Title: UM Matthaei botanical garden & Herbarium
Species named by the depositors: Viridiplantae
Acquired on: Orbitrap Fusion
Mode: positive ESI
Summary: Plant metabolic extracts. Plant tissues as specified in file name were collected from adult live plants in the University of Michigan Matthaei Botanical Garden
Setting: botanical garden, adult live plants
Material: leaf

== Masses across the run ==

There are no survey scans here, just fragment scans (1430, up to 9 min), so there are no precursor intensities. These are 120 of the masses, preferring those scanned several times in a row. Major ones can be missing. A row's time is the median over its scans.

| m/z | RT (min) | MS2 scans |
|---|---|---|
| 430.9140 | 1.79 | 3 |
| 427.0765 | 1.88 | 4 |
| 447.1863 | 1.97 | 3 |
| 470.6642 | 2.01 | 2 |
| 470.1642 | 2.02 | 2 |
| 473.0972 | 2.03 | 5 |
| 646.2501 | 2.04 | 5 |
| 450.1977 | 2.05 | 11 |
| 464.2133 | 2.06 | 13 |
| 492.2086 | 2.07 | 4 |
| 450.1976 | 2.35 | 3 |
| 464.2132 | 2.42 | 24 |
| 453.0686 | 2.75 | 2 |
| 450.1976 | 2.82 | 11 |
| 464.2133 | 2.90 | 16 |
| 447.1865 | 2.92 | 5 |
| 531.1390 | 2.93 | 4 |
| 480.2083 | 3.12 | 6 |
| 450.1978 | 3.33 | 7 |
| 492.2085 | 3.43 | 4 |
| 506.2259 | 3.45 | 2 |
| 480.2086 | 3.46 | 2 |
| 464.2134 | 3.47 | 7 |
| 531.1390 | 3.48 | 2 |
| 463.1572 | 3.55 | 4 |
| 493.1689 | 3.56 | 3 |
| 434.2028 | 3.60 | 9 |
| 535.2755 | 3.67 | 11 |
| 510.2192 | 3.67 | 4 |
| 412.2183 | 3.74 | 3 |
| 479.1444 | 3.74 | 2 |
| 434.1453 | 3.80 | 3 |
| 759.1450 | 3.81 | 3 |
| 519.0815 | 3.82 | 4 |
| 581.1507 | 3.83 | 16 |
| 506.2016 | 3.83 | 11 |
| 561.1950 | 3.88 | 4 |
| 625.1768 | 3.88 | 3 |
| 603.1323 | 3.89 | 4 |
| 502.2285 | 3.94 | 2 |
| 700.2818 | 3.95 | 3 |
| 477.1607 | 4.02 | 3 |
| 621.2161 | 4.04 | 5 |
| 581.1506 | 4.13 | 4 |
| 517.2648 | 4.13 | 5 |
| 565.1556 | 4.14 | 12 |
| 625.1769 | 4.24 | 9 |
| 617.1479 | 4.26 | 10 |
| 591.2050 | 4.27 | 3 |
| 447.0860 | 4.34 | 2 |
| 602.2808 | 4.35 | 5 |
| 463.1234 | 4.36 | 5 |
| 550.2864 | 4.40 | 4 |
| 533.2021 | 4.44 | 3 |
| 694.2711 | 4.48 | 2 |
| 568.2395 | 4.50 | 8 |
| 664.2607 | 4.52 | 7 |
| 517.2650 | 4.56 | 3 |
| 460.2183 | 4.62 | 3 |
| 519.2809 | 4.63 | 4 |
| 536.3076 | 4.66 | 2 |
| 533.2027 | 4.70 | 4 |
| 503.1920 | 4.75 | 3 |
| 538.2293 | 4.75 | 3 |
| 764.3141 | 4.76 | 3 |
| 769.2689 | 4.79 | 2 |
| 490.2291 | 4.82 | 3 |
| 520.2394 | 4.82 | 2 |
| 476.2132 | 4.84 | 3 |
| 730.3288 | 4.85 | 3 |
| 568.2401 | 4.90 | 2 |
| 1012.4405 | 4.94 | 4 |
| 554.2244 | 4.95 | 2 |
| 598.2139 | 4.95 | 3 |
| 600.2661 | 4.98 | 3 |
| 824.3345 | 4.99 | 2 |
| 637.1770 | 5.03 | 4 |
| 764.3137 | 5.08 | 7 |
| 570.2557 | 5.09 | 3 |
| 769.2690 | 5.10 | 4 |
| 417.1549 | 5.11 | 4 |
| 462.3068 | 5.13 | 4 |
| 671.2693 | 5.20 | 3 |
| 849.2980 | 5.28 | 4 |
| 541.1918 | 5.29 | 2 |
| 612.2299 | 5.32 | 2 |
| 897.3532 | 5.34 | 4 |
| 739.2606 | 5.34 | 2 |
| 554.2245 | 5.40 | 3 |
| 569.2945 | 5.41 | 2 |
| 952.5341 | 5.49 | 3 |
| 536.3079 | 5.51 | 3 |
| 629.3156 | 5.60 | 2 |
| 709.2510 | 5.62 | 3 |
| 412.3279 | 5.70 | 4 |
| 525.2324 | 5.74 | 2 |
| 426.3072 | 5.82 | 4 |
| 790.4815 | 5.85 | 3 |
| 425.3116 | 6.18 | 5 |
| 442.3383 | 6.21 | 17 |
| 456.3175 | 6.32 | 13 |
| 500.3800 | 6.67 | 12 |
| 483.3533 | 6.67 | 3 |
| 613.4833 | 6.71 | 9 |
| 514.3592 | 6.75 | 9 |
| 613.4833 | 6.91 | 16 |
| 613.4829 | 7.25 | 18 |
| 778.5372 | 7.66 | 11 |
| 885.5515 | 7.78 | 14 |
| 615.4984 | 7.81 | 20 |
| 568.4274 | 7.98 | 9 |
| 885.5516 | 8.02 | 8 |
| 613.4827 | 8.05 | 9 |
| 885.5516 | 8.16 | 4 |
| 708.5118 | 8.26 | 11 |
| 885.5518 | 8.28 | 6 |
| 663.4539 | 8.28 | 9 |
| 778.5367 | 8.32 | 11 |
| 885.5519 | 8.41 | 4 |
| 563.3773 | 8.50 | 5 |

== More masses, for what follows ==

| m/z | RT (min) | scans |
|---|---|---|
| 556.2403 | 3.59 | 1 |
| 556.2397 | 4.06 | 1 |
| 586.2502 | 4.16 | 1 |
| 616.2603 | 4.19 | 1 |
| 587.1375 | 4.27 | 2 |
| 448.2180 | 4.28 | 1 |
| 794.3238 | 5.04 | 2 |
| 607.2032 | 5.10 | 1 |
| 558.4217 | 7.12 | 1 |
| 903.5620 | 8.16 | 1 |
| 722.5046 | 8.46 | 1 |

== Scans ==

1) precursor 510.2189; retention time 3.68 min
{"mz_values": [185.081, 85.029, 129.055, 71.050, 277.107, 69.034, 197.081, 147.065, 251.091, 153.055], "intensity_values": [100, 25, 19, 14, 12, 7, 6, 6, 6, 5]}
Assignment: Tentatively COc1cc(OC2OC(CO)C(O)C(O)C2OC2OC(C)C(O)C(O)C2O)cc(OC)c1OC or a related isomer (C21H32O13, [M+NH4]+). Estimated probability 0.52.
Fragment ions: 69.034: C4H5O+; 71.050: C4H7O+; 85.029: C4H5O2+; 129.055: C6H9O3+; 147.065: C6H11O4+; 153.055: C8H9O3+; 185.081: C9H13O4+; 197.081: C10H13O4+; 251.091: C13H15O5+; 277.107: C15H17O5+

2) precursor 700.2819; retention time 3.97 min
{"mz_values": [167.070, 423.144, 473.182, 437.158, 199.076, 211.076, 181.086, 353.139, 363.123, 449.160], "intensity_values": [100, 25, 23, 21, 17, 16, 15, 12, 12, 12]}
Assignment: Tentatively COc1cc(C2Oc3c(OC)cc(C=CCOC4OC(CO)C(O)C(O)C4O)cc3C2CO)ccc1OC1OC(CO)C(O)C(O)C1O or a related isomer (C32H42O16, [M+NH4]+). Estimated probability 0.51.
Fragment ions: 167.070: C9H11O3+; 181.086: C10H13O3+; 199.076: C13H11O2+; 211.076: C14H11O2+; 353.139: C21H21O5+; 363.123: C22H19O5+; 473.182: C25H29O9+

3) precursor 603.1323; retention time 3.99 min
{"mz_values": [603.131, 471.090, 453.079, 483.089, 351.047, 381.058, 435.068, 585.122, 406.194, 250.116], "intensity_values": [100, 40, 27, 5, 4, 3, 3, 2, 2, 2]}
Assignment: Tentatively O=c1cc(-c2ccc(O)c(O)c2)oc2cc(O)c(C3OC(CO)C(O)C(O)C3OC3OCC(O)C(O)C3O)c(O)c12 or a related isomer (C26H28O15, [M+Na]+). Estimated probability 0.52.
Fragment ions: 351.047: C17H12NaO7+; 381.058: C18H14NaO8+; 435.068: C21H16NaO9+; 453.079: C21H18NaO10+; 471.090: C21H20NaO11+; 483.089: C22H20NaO11+; 585.122: C26H26NaO14+; 603.131: C26H28NaO15+ (precursor)

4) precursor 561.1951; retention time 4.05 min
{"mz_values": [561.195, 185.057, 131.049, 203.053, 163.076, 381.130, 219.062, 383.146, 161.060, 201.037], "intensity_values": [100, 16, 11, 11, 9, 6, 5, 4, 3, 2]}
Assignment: Tentatively COc1cc(C(O)C(CO)Oc2ccc(C=CCOC3OC(CO)C(O)C(O)C3O)cc2OC)ccc1O or a related isomer (C26H34O12, [M+Na]+). Estimated probability 0.51.
Ranked candidates for C26H34O12 [M+Na]+: COc1cc(C(O)C(CO)Oc2ccc(C=CCOC3OC(CO)C(O)C(O)C3O)cc2OC)ccc1O, p=0.14; COc1cc(C(OC2OC(CO)C(O)C(O)C2O)C(CO)Oc2ccc(C=CCO)cc2OC)ccc1O, p=0.05; none of these, p=0.81
Fragment ions: 131.049: C9H7O+; 161.060: C10H9O2+; 163.076: C10H11O2+; 185.057: C10H10NaO2+; 201.037: C6H10NaO6+; 203.053: C6H12NaO6+; 219.062: C10H12NaO4+; 381.130: C20H22NaO6+; 383.146: C20H24NaO6+; 561.195: C26H34NaO12+ (precursor)

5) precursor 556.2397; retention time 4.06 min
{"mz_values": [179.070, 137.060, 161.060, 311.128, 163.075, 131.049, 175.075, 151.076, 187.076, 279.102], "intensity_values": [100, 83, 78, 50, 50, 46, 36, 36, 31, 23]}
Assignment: Tentatively COc1cc(C(OC2OC(CO)C(O)C(O)C2O)C(CO)Oc2ccc(C=CCO)cc2OC)ccc1O or a related isomer (C26H34O12, [M+NH4]+). Estimated probability 0.53.
Fragment ions: 131.049: C9H7O+; 137.060: C8H9O2+; 151.076: C9H11O2+; 161.060: C10H9O2+; 163.075: C10H11O2+; 175.075: C11H11O2+; 179.070: C10H11O3+; 187.076: C12H11O2+; 279.102: C18H15O3+

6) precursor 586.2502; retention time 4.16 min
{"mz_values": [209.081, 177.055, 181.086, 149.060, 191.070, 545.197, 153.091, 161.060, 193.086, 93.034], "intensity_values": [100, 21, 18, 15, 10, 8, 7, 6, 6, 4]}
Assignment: Tentatively Citrusin B, COc1cc(C(O)C(CO)Oc2c(OC)cc(C=CCO)cc2OC)ccc1OC1OC(CO)C(O)C(O)C1O or a related isomer (C27H36O13, [M+NH4]+). Estimated probability 0.52.
Ranked candidates for C27H36O13 [M+NH4]+: Citrusin B, COc1cc(C(O)C(CO)Oc2c(OC)cc(C=CCO)cc2OC)ccc1OC1OC(CO)C(O)C(O)C1O, p=0.30; Guaiacylglycerol beta-sinapyl ether 7-O-glucoside, COc1cc(C(OC2OC(CO)C(O)C(O)C2O)C(CO)Oc2c(OC)cc(C=CCO)cc2OC)ccc1O, p=0.11; COc1cc(C(O)C(CO)Oc2c(OC)cc(C=CCOC3OC(CO)C(O)C(O)C3O)cc2OC)ccc1O, p=0.03; none of these, p=0.56
Fragment ions: 93.034: C6H5O+; 149.060: C9H9O2+; 153.091: C9H13O2+; 161.060: C10H9O2+; 177.055: C10H9O3+; 181.086: C10H13O3+; 191.070: C11H11O3+; 193.086: C11H13O3+; 209.081: C11H13O4+

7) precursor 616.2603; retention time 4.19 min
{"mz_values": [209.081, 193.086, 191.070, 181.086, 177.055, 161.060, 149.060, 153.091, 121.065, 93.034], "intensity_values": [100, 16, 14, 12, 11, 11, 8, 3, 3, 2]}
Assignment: Tentatively COc1cc(C=CCO)cc(OC)c1OC(CO)C(O)c1cc(OC)c(OC2OC(CO)C(O)C(O)C2O)c(OC)c1 or a related isomer (C28H38O14, [M+NH4]+). Estimated probability 0.52. Likely class: Lignan glycosides.
Ranked candidates for C28H38O14 [M+NH4]+: COc1cc(C=CCO)cc(OC)c1OC(CO)C(O)c1cc(OC)c(OC2OC(CO)C(O)C(O)C2O)c(OC)c1, p=0.11; COc1cc(C(O)C(COC2OC(CO)C(O)C(O)C2O)Oc2c(OC)cc(C=CCO)cc2OC)cc(OC)c1O, p=0.09; COc1cc(C(O)C(CO)Oc2c(OC)cc(C=CCOC3OC(CO)C(O)C(O)C3O)cc2OC)cc(OC)c1O, p=0.04; COc1cc(C(O)C(COC2C(O)OC(CO)C(O)C2O)Oc2c(OC)cc(C=CCO)cc2OC)cc(OC)c1O, p=0.03; none of these, p=0.73
Fragment ions: 149.060: C9H9O2+; 161.060: C10H9O2+; 177.055: C10H9O3+; 181.086: C10H13O3+; 191.070: C11H11O3+; 193.086: C11H13O3+; 209.081: C11H13O4+

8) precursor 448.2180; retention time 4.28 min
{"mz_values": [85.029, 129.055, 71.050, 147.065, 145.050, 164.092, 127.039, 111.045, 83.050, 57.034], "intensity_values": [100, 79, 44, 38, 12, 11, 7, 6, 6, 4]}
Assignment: Tentatively CC1OC(OC2C(O)C(CO)OC(OCCc3ccccc3)C2O)C(O)C(O)C1O or a related isomer (C20H30O10, [M+NH4]+). Estimated probability 0.52.
Fragment ions: 57.034: C3H5O+; 71.050: C4H7O+; 83.050: C5H7O+; 85.029: C4H5O2+; 111.045: C6H7O2+; 127.039: C6H7O3+; 129.055: C6H9O3+; 145.050: C6H9O4+; 147.065: C6H11O4+; 164.092: C6H14NO4+

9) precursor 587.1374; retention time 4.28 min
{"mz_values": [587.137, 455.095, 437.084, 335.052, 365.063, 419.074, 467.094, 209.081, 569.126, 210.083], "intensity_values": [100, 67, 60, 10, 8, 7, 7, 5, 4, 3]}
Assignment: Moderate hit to Isovitexin 2''-O-arabinoside, O=c1cc(-c2ccc(O)cc2)oc2cc(O)c(C3OC(CO)C(O)C(O)C3OC3OCC(O)C(O)C3O)c(O)c12; C26H28O14 as [M+Na]+. The formula is firmer than the structure.
Fragment ions: 335.052: C17H12NaO6+; 365.063: C18H14NaO7+; 419.074: C21H16NaO8+; 437.084: C21H18NaO9+; 455.095: C21H20NaO10+; 467.094: C22H20NaO10+; 569.126: C26H26NaO13+; 587.137: C26H28NaO14+ (precursor)

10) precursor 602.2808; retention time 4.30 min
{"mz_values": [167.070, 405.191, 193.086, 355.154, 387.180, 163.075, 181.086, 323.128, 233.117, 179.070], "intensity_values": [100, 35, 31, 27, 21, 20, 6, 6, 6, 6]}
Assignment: Tentatively COc1cc(CC(CO)C(COC2OC(CO)C(O)C(O)C2O)Cc2cc(OC)c(O)c(OC)c2)cc(OC)c1O or a related isomer (C28H40O13, [M+NH4]+). Estimated probability 0.51. Likely class: Lignan glycosides.
Ranked candidates for C28H40O13 [M+NH4]+: COc1cc(CC(CO)C(COC2OC(CO)C(O)C(O)C2O)Cc2cc(OC)c(O)c(OC)c2)cc(OC)c1O, p=0.23; COCC(Cc1cc(OC)c(O)c(OC)c1)C(COC1OC(CO)C(O)C(O)C1O)Cc1cc(O)c(O)c(OC)c1, p=0.04; COc1cc(CC(CO)C(CO)Cc2cc(OC)c(OC3OC(CO)C(O)C(O)C3O)c(OC)c2)cc(OC)c1O, p=0.03; none of these, p=0.70
Fragment ions: 163.075: C10H11O2+; 167.070: C9H11O3+; 179.070: C10H11O3+; 181.086: C10H13O3+; 193.086: C11H13O3+; 233.117: C14H17O3+; 323.128: C20H19O4+; 405.191: C22H29O7+

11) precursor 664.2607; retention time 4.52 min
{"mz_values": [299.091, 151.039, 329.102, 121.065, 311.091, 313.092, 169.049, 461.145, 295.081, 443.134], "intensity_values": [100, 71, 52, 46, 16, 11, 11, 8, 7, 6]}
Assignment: Tentatively CC=C1C(OC2OC(CO)C(O)C(O)C2O)OC=C(C(=O)OCCc2ccc(O)cc2)C1CC(=O)OCCc1ccc(O)c(O)c1 or a related isomer (C32H38O14, [M+NH4]+). Estimated probability 0.52.
Fragment ions: 121.065: C8H9O+; 151.039: C8H7O3+; 169.049: C8H9O4+; 295.081: C14H15O7+; 299.091: C17H15O5+; 311.091: C18H15O5+; 313.092: C14H17O8+; 329.102: C18H17O6+; 443.134: C23H23O9+; 461.145: C23H25O10+

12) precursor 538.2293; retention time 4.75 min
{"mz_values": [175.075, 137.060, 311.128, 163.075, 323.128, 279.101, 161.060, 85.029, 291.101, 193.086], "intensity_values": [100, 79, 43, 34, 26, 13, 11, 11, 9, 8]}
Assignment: Tentatively COc1cc(C2Oc3c(OC)cc(C=CCO)cc3C2COC2OC(CO)C(O)C(O)C2O)ccc1O or a related isomer (C26H32O11, [M+NH4]+). Estimated probability 0.52.
Fragment ions: 85.029: C4H5O2+; 137.060: C8H9O2+; 161.060: C10H9O2+; 163.075: C10H11O2+; 175.075: C11H11O2+; 193.086: C11H13O3+; 279.101: C18H15O3+; 291.101: C19H15O3+; 311.128: C19H19O4+

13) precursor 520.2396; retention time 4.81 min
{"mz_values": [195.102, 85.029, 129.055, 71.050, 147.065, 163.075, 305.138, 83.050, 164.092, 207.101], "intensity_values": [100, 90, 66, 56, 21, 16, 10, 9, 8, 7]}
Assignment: Tentatively C=CCc1cc(OC)c(OC2OC(COC3OC(C)C(O)C(O)C3O)C(O)C(O)C2O)c(OC)c1 or a related isomer (C23H34O12, [M+NH4]+). Estimated probability 0.52. Likely class: Organooxygen compounds.
Ranked candidates for C23H34O12 [M+NH4]+: C=CCc1cc(OC)c(OC2OC(COC3OC(C)C(O)C(O)C3O)C(O)C(O)C2O)c(OC)c1, p=0.38; none of these, p=0.62
Fragment ions: 71.050: C4H7O+; 83.050: C5H7O+; 85.029: C4H5O2+; 129.055: C6H9O3+; 147.065: C6H11O4+; 163.075: C10H11O2+; 164.092: C6H14NO4+; 195.102: C11H15O3+; 207.101: C12H15O3+

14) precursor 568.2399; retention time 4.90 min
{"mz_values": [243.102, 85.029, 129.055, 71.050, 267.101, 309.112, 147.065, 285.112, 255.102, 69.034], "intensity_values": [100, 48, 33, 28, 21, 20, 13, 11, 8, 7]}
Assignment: Tentatively COc1cc(C=Cc2ccc(O)cc2)cc(OC2OC(COC3OC(C)C(O)C(O)C3O)C(O)C(O)C2O)c1 or a related isomer (C27H34O12, [M+NH4]+). Estimated probability 0.52.
Fragment ions: 69.034: C4H5O+; 71.050: C4H7O+; 85.029: C4H5O2+; 129.055: C6H9O3+; 147.065: C6H11O4+; 243.102: C15H15O3+; 255.102: C16H15O3+; 267.101: C17H15O3+; 285.112: C17H17O4+; 309.112: C19H17O4+

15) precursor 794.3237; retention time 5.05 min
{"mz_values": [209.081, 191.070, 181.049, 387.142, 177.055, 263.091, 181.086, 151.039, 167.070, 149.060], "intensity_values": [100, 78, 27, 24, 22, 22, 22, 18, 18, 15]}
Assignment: Tentatively COc1cc(C(O)C(CO)Oc2c(OC)cc(C3OC(c4cc(OC)c(O)c(OC)c4)C4COCC34)cc2OC)ccc1OC1OC(CO)C(O)C(O)C1O or a related isomer (C38H48O17, [M+NH4]+). Estimated probability 0.52. Likely class: Lignan glycosides.
Fragment ions: 149.060: C9H9O2+; 151.039: C8H7O3+; 167.070: C9H11O3+; 177.055: C10H9O3+; 181.049: C9H9O4+; 181.086: C10H13O3+; 191.070: C11H11O3+; 209.081: C11H13O4+; 263.091: C14H15O5+

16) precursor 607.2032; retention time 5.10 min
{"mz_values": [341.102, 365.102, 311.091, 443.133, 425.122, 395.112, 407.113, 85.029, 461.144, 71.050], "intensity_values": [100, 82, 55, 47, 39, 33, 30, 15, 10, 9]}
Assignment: Neutral formula C29H34O14 ([M+H]+); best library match embinin, SMILES C1(O)C(O)C(C)OC(OC2C(c3c(OC)cc4oc(-c5ccc(OC)cc5)cc(=O)c4c3O)OC(CO)C(O)C2O)C1O. Regioisomers cannot be ruled out by MS2.
Fragment ions: 71.050: C4H7O+; 85.029: C4H5O2+; 311.091: C18H15O5+; 341.102: C19H17O6+; 365.102: C21H17O6+; 395.112: C22H19O7+; 425.122: C23H21O8+; 443.133: C23H23O9+

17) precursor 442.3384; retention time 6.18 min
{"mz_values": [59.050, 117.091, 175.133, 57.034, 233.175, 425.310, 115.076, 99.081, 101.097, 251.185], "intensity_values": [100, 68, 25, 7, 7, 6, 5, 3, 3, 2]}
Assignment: Likely PPG (7), CC(O)COC(C)COC(C)COC(C)COC(C)COC(C)COC(C)CO (C21H44O8, [M+NH4]+). Estimated probability 0.86. Likely class: Organooxygen compounds.
Ranked candidates for C21H44O8 [M+NH4]+: PPG (7), CC(O)COC(C)COC(C)COC(C)COC(C)COC(C)COC(C)CO, p=0.86; CC(O)COCC(C)OCC(C)OCC(C)OCC(C)OCC(C)OCC(C)O, p=0.03; none of these, p=0.11
Fragment ions: 57.034: C3H5O+; 59.050: C3H7O+; 115.076: C6H11O2+; 117.091: C6H13O2+; 175.133: C9H19O3+; 233.175: C12H25O4+; 425.310: C21H45O8+

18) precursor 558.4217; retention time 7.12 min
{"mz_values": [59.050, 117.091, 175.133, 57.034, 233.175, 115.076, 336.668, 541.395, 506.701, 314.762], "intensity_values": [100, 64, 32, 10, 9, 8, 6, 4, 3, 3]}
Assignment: C27H56O10, seen as [M+NH4]+; assigned to PPG (9), CC(O)COC(C)COC(C)COC(C)COC(C)COC(C)COC(C)COC(C)COC(C)CO. Estimated probability 0.96. Likely class: Organooxygen compounds.
Ranked candidates for C27H56O10 [M+NH4]+: PPG (9), CC(O)COC(C)COC(C)COC(C)COC(C)COC(C)COC(C)COC(C)COC(C)CO, p=0.96; none of these, p=0.04
Fragment ions: 57.034: C3H5O+; 59.050: C3H7O+; 115.076: C6H11O2+; 117.091: C6H13O2+; 175.133: C9H19O3+; 233.175: C12H25O4+; 541.395: C27H57O10+

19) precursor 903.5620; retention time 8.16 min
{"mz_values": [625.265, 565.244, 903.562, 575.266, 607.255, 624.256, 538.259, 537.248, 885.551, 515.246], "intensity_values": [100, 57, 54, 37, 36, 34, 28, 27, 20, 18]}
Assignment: Tentatively C=Cc1c(C)c2cc3nc(c4c5nc(cc6[nH]c(cc1[nH]2)c(C)c6CC)C(C)=C5C(=O)OC4(O)C(=O)OC)C(CCC(=O)OCC=C(C)CCCC(C)CCCC(C)CCCC(C)C)C3C or a related isomer (C55H74N4O7, [M+H]+). Estimated probability 0.59.
Fragment ions: 537.248: C29H35N3O7+•; 538.259: C34H36NO5+; 565.244: C33H33N4O5+; 575.266: C35H35N4O4+; 607.255: C35H35N4O6+; 624.256: C35H36N4O7+•; 625.265: C35H37N4O7+; 885.551: C55H73N4O6+; 903.562: C55H75N4O7+ (precursor)

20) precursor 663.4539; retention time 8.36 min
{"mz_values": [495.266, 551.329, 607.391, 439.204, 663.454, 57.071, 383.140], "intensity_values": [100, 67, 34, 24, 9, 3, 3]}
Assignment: C42H63O4P, seen as [M+H]+. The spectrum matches Tris(2,4-di-tert-butylphenyl)phosphate, c1(OP(=O)(Oc2ccc(C(C)(C)C)cc2C(C)(C)C)Oc2ccc(C(C)(C)C)cc2C(C)(C)C)ccc(C(C)(C)C)cc1C(C)(C)C (MSI level 2). Class: Organic phosphoric acids and derivatives.
Fragment ions: 383.140: C22H24O4P+; 439.204: C26H32O4P+; 495.266: C30H40O4P+; 551.329: C34H48O4P+; 607.391: C38H56O4P+; 663.454: C42H64O4P+ (precursor)

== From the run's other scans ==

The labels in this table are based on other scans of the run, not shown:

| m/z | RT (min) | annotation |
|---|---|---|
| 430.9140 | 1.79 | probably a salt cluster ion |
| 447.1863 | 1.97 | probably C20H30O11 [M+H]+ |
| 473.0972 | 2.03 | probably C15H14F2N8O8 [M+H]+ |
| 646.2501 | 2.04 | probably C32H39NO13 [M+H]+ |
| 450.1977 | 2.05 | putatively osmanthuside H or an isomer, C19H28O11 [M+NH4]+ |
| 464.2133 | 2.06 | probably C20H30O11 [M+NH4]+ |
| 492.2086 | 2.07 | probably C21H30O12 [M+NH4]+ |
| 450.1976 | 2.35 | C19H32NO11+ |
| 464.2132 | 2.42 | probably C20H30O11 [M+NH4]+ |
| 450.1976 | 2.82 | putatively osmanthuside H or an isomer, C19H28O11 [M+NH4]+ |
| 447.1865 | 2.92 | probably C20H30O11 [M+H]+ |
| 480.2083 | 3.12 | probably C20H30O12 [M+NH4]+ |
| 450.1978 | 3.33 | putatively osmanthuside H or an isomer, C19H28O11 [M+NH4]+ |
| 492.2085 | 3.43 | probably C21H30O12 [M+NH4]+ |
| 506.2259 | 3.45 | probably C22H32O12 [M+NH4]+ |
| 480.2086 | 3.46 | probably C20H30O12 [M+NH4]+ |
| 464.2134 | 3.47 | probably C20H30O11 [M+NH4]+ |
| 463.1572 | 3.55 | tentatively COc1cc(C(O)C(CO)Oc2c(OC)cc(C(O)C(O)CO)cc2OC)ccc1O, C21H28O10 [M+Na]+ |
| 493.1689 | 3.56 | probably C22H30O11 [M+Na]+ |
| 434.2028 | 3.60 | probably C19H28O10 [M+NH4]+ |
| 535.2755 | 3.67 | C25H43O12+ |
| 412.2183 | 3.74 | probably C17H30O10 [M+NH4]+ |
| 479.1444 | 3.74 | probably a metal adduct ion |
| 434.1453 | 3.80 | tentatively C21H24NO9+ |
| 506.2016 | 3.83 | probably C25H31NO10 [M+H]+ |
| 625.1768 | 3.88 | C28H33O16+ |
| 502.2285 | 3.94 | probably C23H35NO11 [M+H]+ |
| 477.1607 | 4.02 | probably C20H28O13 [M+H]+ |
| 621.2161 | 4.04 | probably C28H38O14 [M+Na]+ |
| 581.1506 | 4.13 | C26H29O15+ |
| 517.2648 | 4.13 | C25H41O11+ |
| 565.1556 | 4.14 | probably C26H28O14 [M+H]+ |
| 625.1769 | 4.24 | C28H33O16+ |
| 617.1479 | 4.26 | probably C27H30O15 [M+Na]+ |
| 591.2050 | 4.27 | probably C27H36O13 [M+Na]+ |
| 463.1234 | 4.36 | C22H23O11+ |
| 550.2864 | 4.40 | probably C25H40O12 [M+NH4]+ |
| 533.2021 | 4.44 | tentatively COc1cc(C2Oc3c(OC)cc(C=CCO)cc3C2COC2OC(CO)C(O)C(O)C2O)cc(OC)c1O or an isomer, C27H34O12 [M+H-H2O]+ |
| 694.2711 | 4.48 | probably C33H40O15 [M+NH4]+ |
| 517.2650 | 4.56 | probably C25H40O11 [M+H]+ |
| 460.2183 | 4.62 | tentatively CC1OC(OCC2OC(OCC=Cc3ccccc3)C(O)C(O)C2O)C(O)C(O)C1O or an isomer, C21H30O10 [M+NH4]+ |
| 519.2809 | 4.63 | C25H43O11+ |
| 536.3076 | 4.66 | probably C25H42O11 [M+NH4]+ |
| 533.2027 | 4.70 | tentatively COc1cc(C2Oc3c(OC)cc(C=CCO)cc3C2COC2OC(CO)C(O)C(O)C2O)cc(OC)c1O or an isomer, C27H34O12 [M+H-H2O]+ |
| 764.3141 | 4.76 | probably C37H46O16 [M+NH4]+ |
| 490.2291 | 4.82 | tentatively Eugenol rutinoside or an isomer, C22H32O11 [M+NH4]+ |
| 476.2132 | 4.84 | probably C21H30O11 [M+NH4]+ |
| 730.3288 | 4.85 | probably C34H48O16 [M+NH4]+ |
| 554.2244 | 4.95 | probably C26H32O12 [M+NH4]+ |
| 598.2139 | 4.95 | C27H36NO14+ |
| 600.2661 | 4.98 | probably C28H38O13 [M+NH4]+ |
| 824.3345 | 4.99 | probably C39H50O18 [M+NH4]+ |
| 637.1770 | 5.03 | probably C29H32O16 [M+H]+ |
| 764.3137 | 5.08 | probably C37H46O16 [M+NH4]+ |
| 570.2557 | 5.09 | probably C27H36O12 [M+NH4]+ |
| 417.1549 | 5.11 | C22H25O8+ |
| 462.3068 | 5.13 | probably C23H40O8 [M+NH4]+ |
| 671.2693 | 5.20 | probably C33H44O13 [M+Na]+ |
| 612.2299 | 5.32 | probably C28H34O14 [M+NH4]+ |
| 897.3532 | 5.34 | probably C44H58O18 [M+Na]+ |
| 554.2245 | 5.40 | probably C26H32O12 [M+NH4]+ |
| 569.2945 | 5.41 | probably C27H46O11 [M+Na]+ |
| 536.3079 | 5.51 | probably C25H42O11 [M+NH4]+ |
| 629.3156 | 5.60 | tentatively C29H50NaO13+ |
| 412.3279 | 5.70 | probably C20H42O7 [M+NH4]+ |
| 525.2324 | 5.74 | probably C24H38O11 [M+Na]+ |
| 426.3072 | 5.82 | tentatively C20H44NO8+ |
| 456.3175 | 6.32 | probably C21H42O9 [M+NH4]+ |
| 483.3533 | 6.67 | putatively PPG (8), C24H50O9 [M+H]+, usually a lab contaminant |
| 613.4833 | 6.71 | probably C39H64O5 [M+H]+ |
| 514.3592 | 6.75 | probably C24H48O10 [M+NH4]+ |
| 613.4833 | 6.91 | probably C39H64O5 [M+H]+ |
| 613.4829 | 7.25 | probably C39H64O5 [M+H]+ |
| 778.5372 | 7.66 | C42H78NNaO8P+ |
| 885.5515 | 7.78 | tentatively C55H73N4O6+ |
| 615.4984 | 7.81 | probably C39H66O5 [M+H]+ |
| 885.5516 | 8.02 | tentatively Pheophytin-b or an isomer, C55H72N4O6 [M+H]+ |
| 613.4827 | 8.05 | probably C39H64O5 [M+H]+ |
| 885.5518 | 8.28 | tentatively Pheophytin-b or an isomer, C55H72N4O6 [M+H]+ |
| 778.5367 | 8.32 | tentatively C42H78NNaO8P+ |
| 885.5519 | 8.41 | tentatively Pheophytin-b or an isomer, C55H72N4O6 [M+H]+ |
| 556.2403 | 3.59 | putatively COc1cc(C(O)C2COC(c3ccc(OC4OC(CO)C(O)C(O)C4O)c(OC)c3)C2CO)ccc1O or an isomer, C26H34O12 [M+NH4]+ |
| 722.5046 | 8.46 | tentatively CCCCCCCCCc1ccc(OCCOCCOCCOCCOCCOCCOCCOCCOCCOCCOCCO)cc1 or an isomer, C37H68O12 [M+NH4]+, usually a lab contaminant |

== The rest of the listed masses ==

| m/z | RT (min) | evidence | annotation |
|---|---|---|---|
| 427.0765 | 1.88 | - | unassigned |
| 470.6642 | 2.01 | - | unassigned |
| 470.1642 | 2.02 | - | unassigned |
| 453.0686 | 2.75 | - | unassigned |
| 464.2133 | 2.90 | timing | probably [M+NH4]+ of the molecule that gives 447.1865 (C20H30O11) |
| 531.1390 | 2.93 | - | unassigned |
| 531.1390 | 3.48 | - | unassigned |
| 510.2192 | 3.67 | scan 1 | tentatively COc1cc(OC2OC(CO)C(O)C(O)C2OC2OC(C)C(O)C(O)C2O)cc(OC)c1OC or an isomer, C21H32O13 [M+NH4]+ |
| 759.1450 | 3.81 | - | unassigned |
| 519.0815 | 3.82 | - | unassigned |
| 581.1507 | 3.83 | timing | probably [M+H]+ of the molecule that gives 603.1323 (C26H28O15) |
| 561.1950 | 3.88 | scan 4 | tentatively COc1cc(C(O)C(CO)Oc2ccc(C=CCOC3OC(CO)C(O)C(O)C3O)cc2OC)ccc1O or an isomer, C26H34O12 [M+Na]+ |
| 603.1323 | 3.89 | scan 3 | tentatively O=c1cc(-c2ccc(O)c(O)c2)oc2cc(O)c(C3OC(CO)C(O)C(O)C3OC3OCC(O)C(O)C3O)c(O)c12 or an isomer, C26H28O15 [M+Na]+ |
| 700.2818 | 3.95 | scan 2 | tentatively COc1cc(C2Oc3c(OC)cc(C=CCOC4OC(CO)C(O)C(O)C4O)cc3C2CO)ccc1OC1OC(CO)C(O)C(O)C1O or an isomer, C32H42O16 [M+NH4]+ |
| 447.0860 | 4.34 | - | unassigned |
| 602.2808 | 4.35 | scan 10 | tentatively COc1cc(CC(CO)C(COC2OC(CO)C(O)C(O)C2O)Cc2cc(OC)c(O)c(OC)c2)cc(OC)c1O or an isomer, C28H40O13 [M+NH4]+ |
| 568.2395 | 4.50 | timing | probably [M+NH4]+ of the molecule that gives 533.2021 (C27H34O12) |
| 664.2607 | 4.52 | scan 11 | tentatively CC=C1C(OC2OC(CO)C(O)C(O)C2O)OC=C(C(=O)OCCc2ccc(O)cc2)C1CC(=O)OCCc1ccc(O)c(O)c1 or an isomer, C32H38O14 [M+NH4]+ |
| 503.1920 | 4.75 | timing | probably [M+H-H2O]+ of the molecule that gives 538.2293 (C26H32O11) |
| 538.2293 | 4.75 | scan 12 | tentatively COc1cc(C2Oc3c(OC)cc(C=CCO)cc3C2COC2OC(CO)C(O)C(O)C2O)ccc1O or an isomer, C26H32O11 [M+NH4]+ |
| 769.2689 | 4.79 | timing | probably [M+Na]+ of the molecule that gives 764.3141 (C37H46O16) |
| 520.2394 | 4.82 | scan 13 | tentatively C=CCc1cc(OC)c(OC2OC(COC3OC(C)C(O)C(O)C3O)C(O)C(O)C2O)c(OC)c1 or an isomer, C23H34O12 [M+NH4]+ |
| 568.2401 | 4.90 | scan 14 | tentatively COc1cc(C=Cc2ccc(O)cc2)cc(OC2OC(COC3OC(C)C(O)C(O)C3O)C(O)C(O)C2O)c1 or an isomer, C27H34O12 [M+NH4]+ |
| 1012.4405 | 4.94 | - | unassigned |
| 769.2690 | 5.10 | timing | probably [M+Na]+ of the molecule that gives 764.3137 (C37H46O16) |
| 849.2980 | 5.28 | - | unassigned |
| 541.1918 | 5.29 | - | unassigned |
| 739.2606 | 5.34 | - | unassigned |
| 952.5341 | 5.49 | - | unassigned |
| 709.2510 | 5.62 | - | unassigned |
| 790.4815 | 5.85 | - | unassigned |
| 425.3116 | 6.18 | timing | probably [M+H]+ of the molecule that gives 442.3383 (likely PPG (7)), usually a lab contaminant |
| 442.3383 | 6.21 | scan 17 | likely PPG (7), C21H44O8 [M+NH4]+, usually a lab contaminant |
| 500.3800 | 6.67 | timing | probably [M+NH4]+ of the molecule that gives 483.3533 (putatively PPG (8)), usually a lab contaminant |
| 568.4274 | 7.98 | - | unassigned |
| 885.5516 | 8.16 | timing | probably [M+H-H2O]+ of the molecule that gives 903.5620 (C55H74N4O7) |
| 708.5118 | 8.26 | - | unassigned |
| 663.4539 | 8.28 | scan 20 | putatively Tris(2,4-di-tert-butylphenyl)phosphate, C42H63O4P [M+H]+, usually a lab contaminant |
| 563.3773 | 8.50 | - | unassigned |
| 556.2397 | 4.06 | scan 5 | tentatively COc1cc(C(OC2OC(CO)C(O)C(O)C2O)C(CO)Oc2ccc(C=CCO)cc2OC)ccc1O or an isomer, C26H34O12 [M+NH4]+ |
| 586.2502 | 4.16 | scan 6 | tentatively Citrusin B or an isomer, C27H36O13 [M+NH4]+ |
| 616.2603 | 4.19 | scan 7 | tentatively COc1cc(C=CCO)cc(OC)c1OC(CO)C(O)c1cc(OC)c(OC2OC(CO)C(O)C(O)C2O)c(OC)c1 or an isomer, C28H38O14 [M+NH4]+ |
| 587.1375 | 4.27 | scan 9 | tentatively Isovitexin 2''-O-arabinoside or an isomer, C26H28O14 [M+Na]+ |
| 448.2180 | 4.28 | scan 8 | tentatively CC1OC(OC2C(O)C(CO)OC(OCCc3ccccc3)C2O)C(O)C(O)C1O or an isomer, C20H30O10 [M+NH4]+ |
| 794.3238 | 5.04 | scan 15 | tentatively COc1cc(C(O)C(CO)Oc2c(OC)cc(C3OC(c4cc(OC)c(O)c(OC)c4)C4COCC34)cc2OC)ccc1OC1OC(CO)C(O)C(O)C1O or an isomer, C38H48O17 [M+NH4]+ |
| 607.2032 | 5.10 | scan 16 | putatively embinin or an isomer, C29H34O14 [M+H]+ |
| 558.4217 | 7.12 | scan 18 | PPG (9), C27H56O10 [M+NH4]+, usually a lab contaminant |
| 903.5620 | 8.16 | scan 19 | tentatively C=Cc1c(C)c2cc3nc(c4c5nc(cc6[nH]c(cc1[nH]2)c(C)c6CC)C(C)=C5C(=O)OC4(O)C(=O)OC)C(CCC(=O)OCC=C(C)CCCC(C)CCCC(C)CCCC(C)C)C3C or an isomer, C55H74N4O7 [M+H]+ |

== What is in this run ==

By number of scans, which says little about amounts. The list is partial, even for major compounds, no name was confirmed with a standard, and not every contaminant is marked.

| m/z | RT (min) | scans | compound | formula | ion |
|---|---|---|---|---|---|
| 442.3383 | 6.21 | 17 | likely PPG (7), usually a lab contaminant | C21H44O8 | [M+NH4]+ |
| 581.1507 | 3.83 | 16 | tentatively O=c1cc(-c2ccc(O)c(O)c2)oc2cc(O)c(C3OC(CO)C(O)C(O)C3OC3OCC(O)C(O)C3O)c(O)c12 or an isomer | C26H28O15 | probably [M+H]+ |
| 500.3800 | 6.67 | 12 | putatively PPG (8), usually a lab contaminant | C24H50O9 | probably [M+NH4]+ |
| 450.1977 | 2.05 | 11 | putatively osmanthuside H or an isomer | C19H28O11 | [M+NH4]+ |
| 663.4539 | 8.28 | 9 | putatively Tris(2,4-di-tert-butylphenyl)phosphate, usually a lab contaminant | C42H63O4P | [M+H]+ |
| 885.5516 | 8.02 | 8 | tentatively Pheophytin-b or an isomer | C55H72N4O6 | [M+H]+ |
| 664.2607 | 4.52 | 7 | tentatively CC=C1C(OC2OC(CO)C(O)C(O)C2O)OC=C(C(=O)OCCc2ccc(O)cc2)C1CC(=O)OCCc1ccc(O)c(O)c1 or an isomer | C32H38O14 | [M+NH4]+ |
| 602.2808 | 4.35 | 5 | tentatively COc1cc(CC(CO)C(COC2OC(CO)C(O)C(O)C2O)Cc2cc(OC)c(O)c(OC)c2)cc(OC)c1O or an isomer | C28H40O13 | [M+NH4]+ |
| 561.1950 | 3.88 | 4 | tentatively COc1cc(C(O)C(CO)Oc2ccc(C=CCOC3OC(CO)C(O)C(O)C3O)cc2OC)ccc1O or an isomer | C26H34O12 | [M+Na]+ |
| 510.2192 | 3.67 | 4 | tentatively COc1cc(OC2OC(CO)C(O)C(O)C2OC2OC(C)C(O)C(O)C2O)cc(OC)c1OC or an isomer | C21H32O13 | [M+NH4]+ |
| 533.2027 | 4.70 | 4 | tentatively COc1cc(C2Oc3c(OC)cc(C=CCO)cc3C2COC2OC(CO)C(O)C(O)C2O)cc(OC)c1O or an isomer | C27H34O12 | [M+H-H2O]+ |
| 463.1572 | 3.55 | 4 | tentatively COc1cc(C(O)C(CO)Oc2c(OC)cc(C(O)C(O)CO)cc2OC)ccc1O | C21H28O10 | [M+Na]+ |
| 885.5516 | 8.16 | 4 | tentatively C=Cc1c(C)c2cc3nc(c4c5nc(cc6[nH]c(cc1[nH]2)c(C)c6CC)C(C)=C5C(=O)OC4(O)C(=O)OC)C(CCC(=O)OCC=C(C)CCCC(C)CCCC(C)CCCC(C)C)C3C or an isomer | C55H74N4O7 | probably [M+H-H2O]+ |
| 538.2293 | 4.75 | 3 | tentatively COc1cc(C2Oc3c(OC)cc(C=CCO)cc3C2COC2OC(CO)C(O)C(O)C2O)ccc1O or an isomer | C26H32O11 | [M+NH4]+ |
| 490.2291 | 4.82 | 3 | tentatively Eugenol rutinoside or an isomer | C22H32O11 | [M+NH4]+ |
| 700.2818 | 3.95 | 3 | tentatively COc1cc(C2Oc3c(OC)cc(C=CCOC4OC(CO)C(O)C(O)C4O)cc3C2CO)ccc1OC1OC(CO)C(O)C(O)C1O or an isomer | C32H42O16 | [M+NH4]+ |
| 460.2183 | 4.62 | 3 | tentatively CC1OC(OCC2OC(OCC=Cc3ccccc3)C(O)C(O)C2O)C(O)C(O)C1O or an isomer | C21H30O10 | [M+NH4]+ |
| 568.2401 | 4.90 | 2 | tentatively COc1cc(C=Cc2ccc(O)cc2)cc(OC2OC(COC3OC(C)C(O)C(O)C3O)C(O)C(O)C2O)c1 or an isomer | C27H34O12 | [M+NH4]+ |
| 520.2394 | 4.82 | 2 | tentatively C=CCc1cc(OC)c(OC2OC(COC3OC(C)C(O)C(O)C3O)C(O)C(O)C2O)c(OC)c1 or an isomer | C23H34O12 | [M+NH4]+ |
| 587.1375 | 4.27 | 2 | tentatively Isovitexin 2''-O-arabinoside or an isomer | C26H28O14 | [M+Na]+ |
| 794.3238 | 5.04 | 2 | tentatively COc1cc(C(O)C(CO)Oc2c(OC)cc(C3OC(c4cc(OC)c(O)c(OC)c4)C4COCC34)cc2OC)ccc1OC1OC(CO)C(O)C(O)C1O or an isomer | C38H48O17 | [M+NH4]+ |
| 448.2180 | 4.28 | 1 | tentatively CC1OC(OC2C(O)C(CO)OC(OCCc3ccccc3)C2O)C(O)C(O)C1O or an isomer | C20H30O10 | [M+NH4]+ |
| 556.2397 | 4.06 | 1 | tentatively COc1cc(C(OC2OC(CO)C(O)C(O)C2O)C(CO)Oc2ccc(C=CCO)cc2OC)ccc1O or an isomer | C26H34O12 | [M+NH4]+ |
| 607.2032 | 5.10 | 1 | putatively embinin or an isomer | C29H34O14 | [M+H]+ |
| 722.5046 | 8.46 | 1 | tentatively CCCCCCCCCc1ccc(OCCOCCOCCOCCOCCOCCOCCOCCOCCOCCOCCO)cc1 or an isomer, usually a lab contaminant | C37H68O12 | [M+NH4]+ |
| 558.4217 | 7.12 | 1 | PPG (9), usually a lab contaminant | C27H56O10 | [M+NH4]+ |
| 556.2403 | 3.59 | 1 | putatively COc1cc(C(O)C2COC(c3ccc(OC4OC(CO)C(O)C(O)C4O)c(OC)c3)C2CO)ccc1O or an isomer | C26H34O12 | [M+NH4]+ |
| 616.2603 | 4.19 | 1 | tentatively COc1cc(C=CCO)cc(OC)c1OC(CO)C(O)c1cc(OC)c(OC2OC(CO)C(O)C(O)C2O)c(OC)c1 or an isomer | C28H38O14 | [M+NH4]+ |
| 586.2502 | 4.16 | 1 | tentatively Citrusin B or an isomer | C27H36O13 | [M+NH4]+ |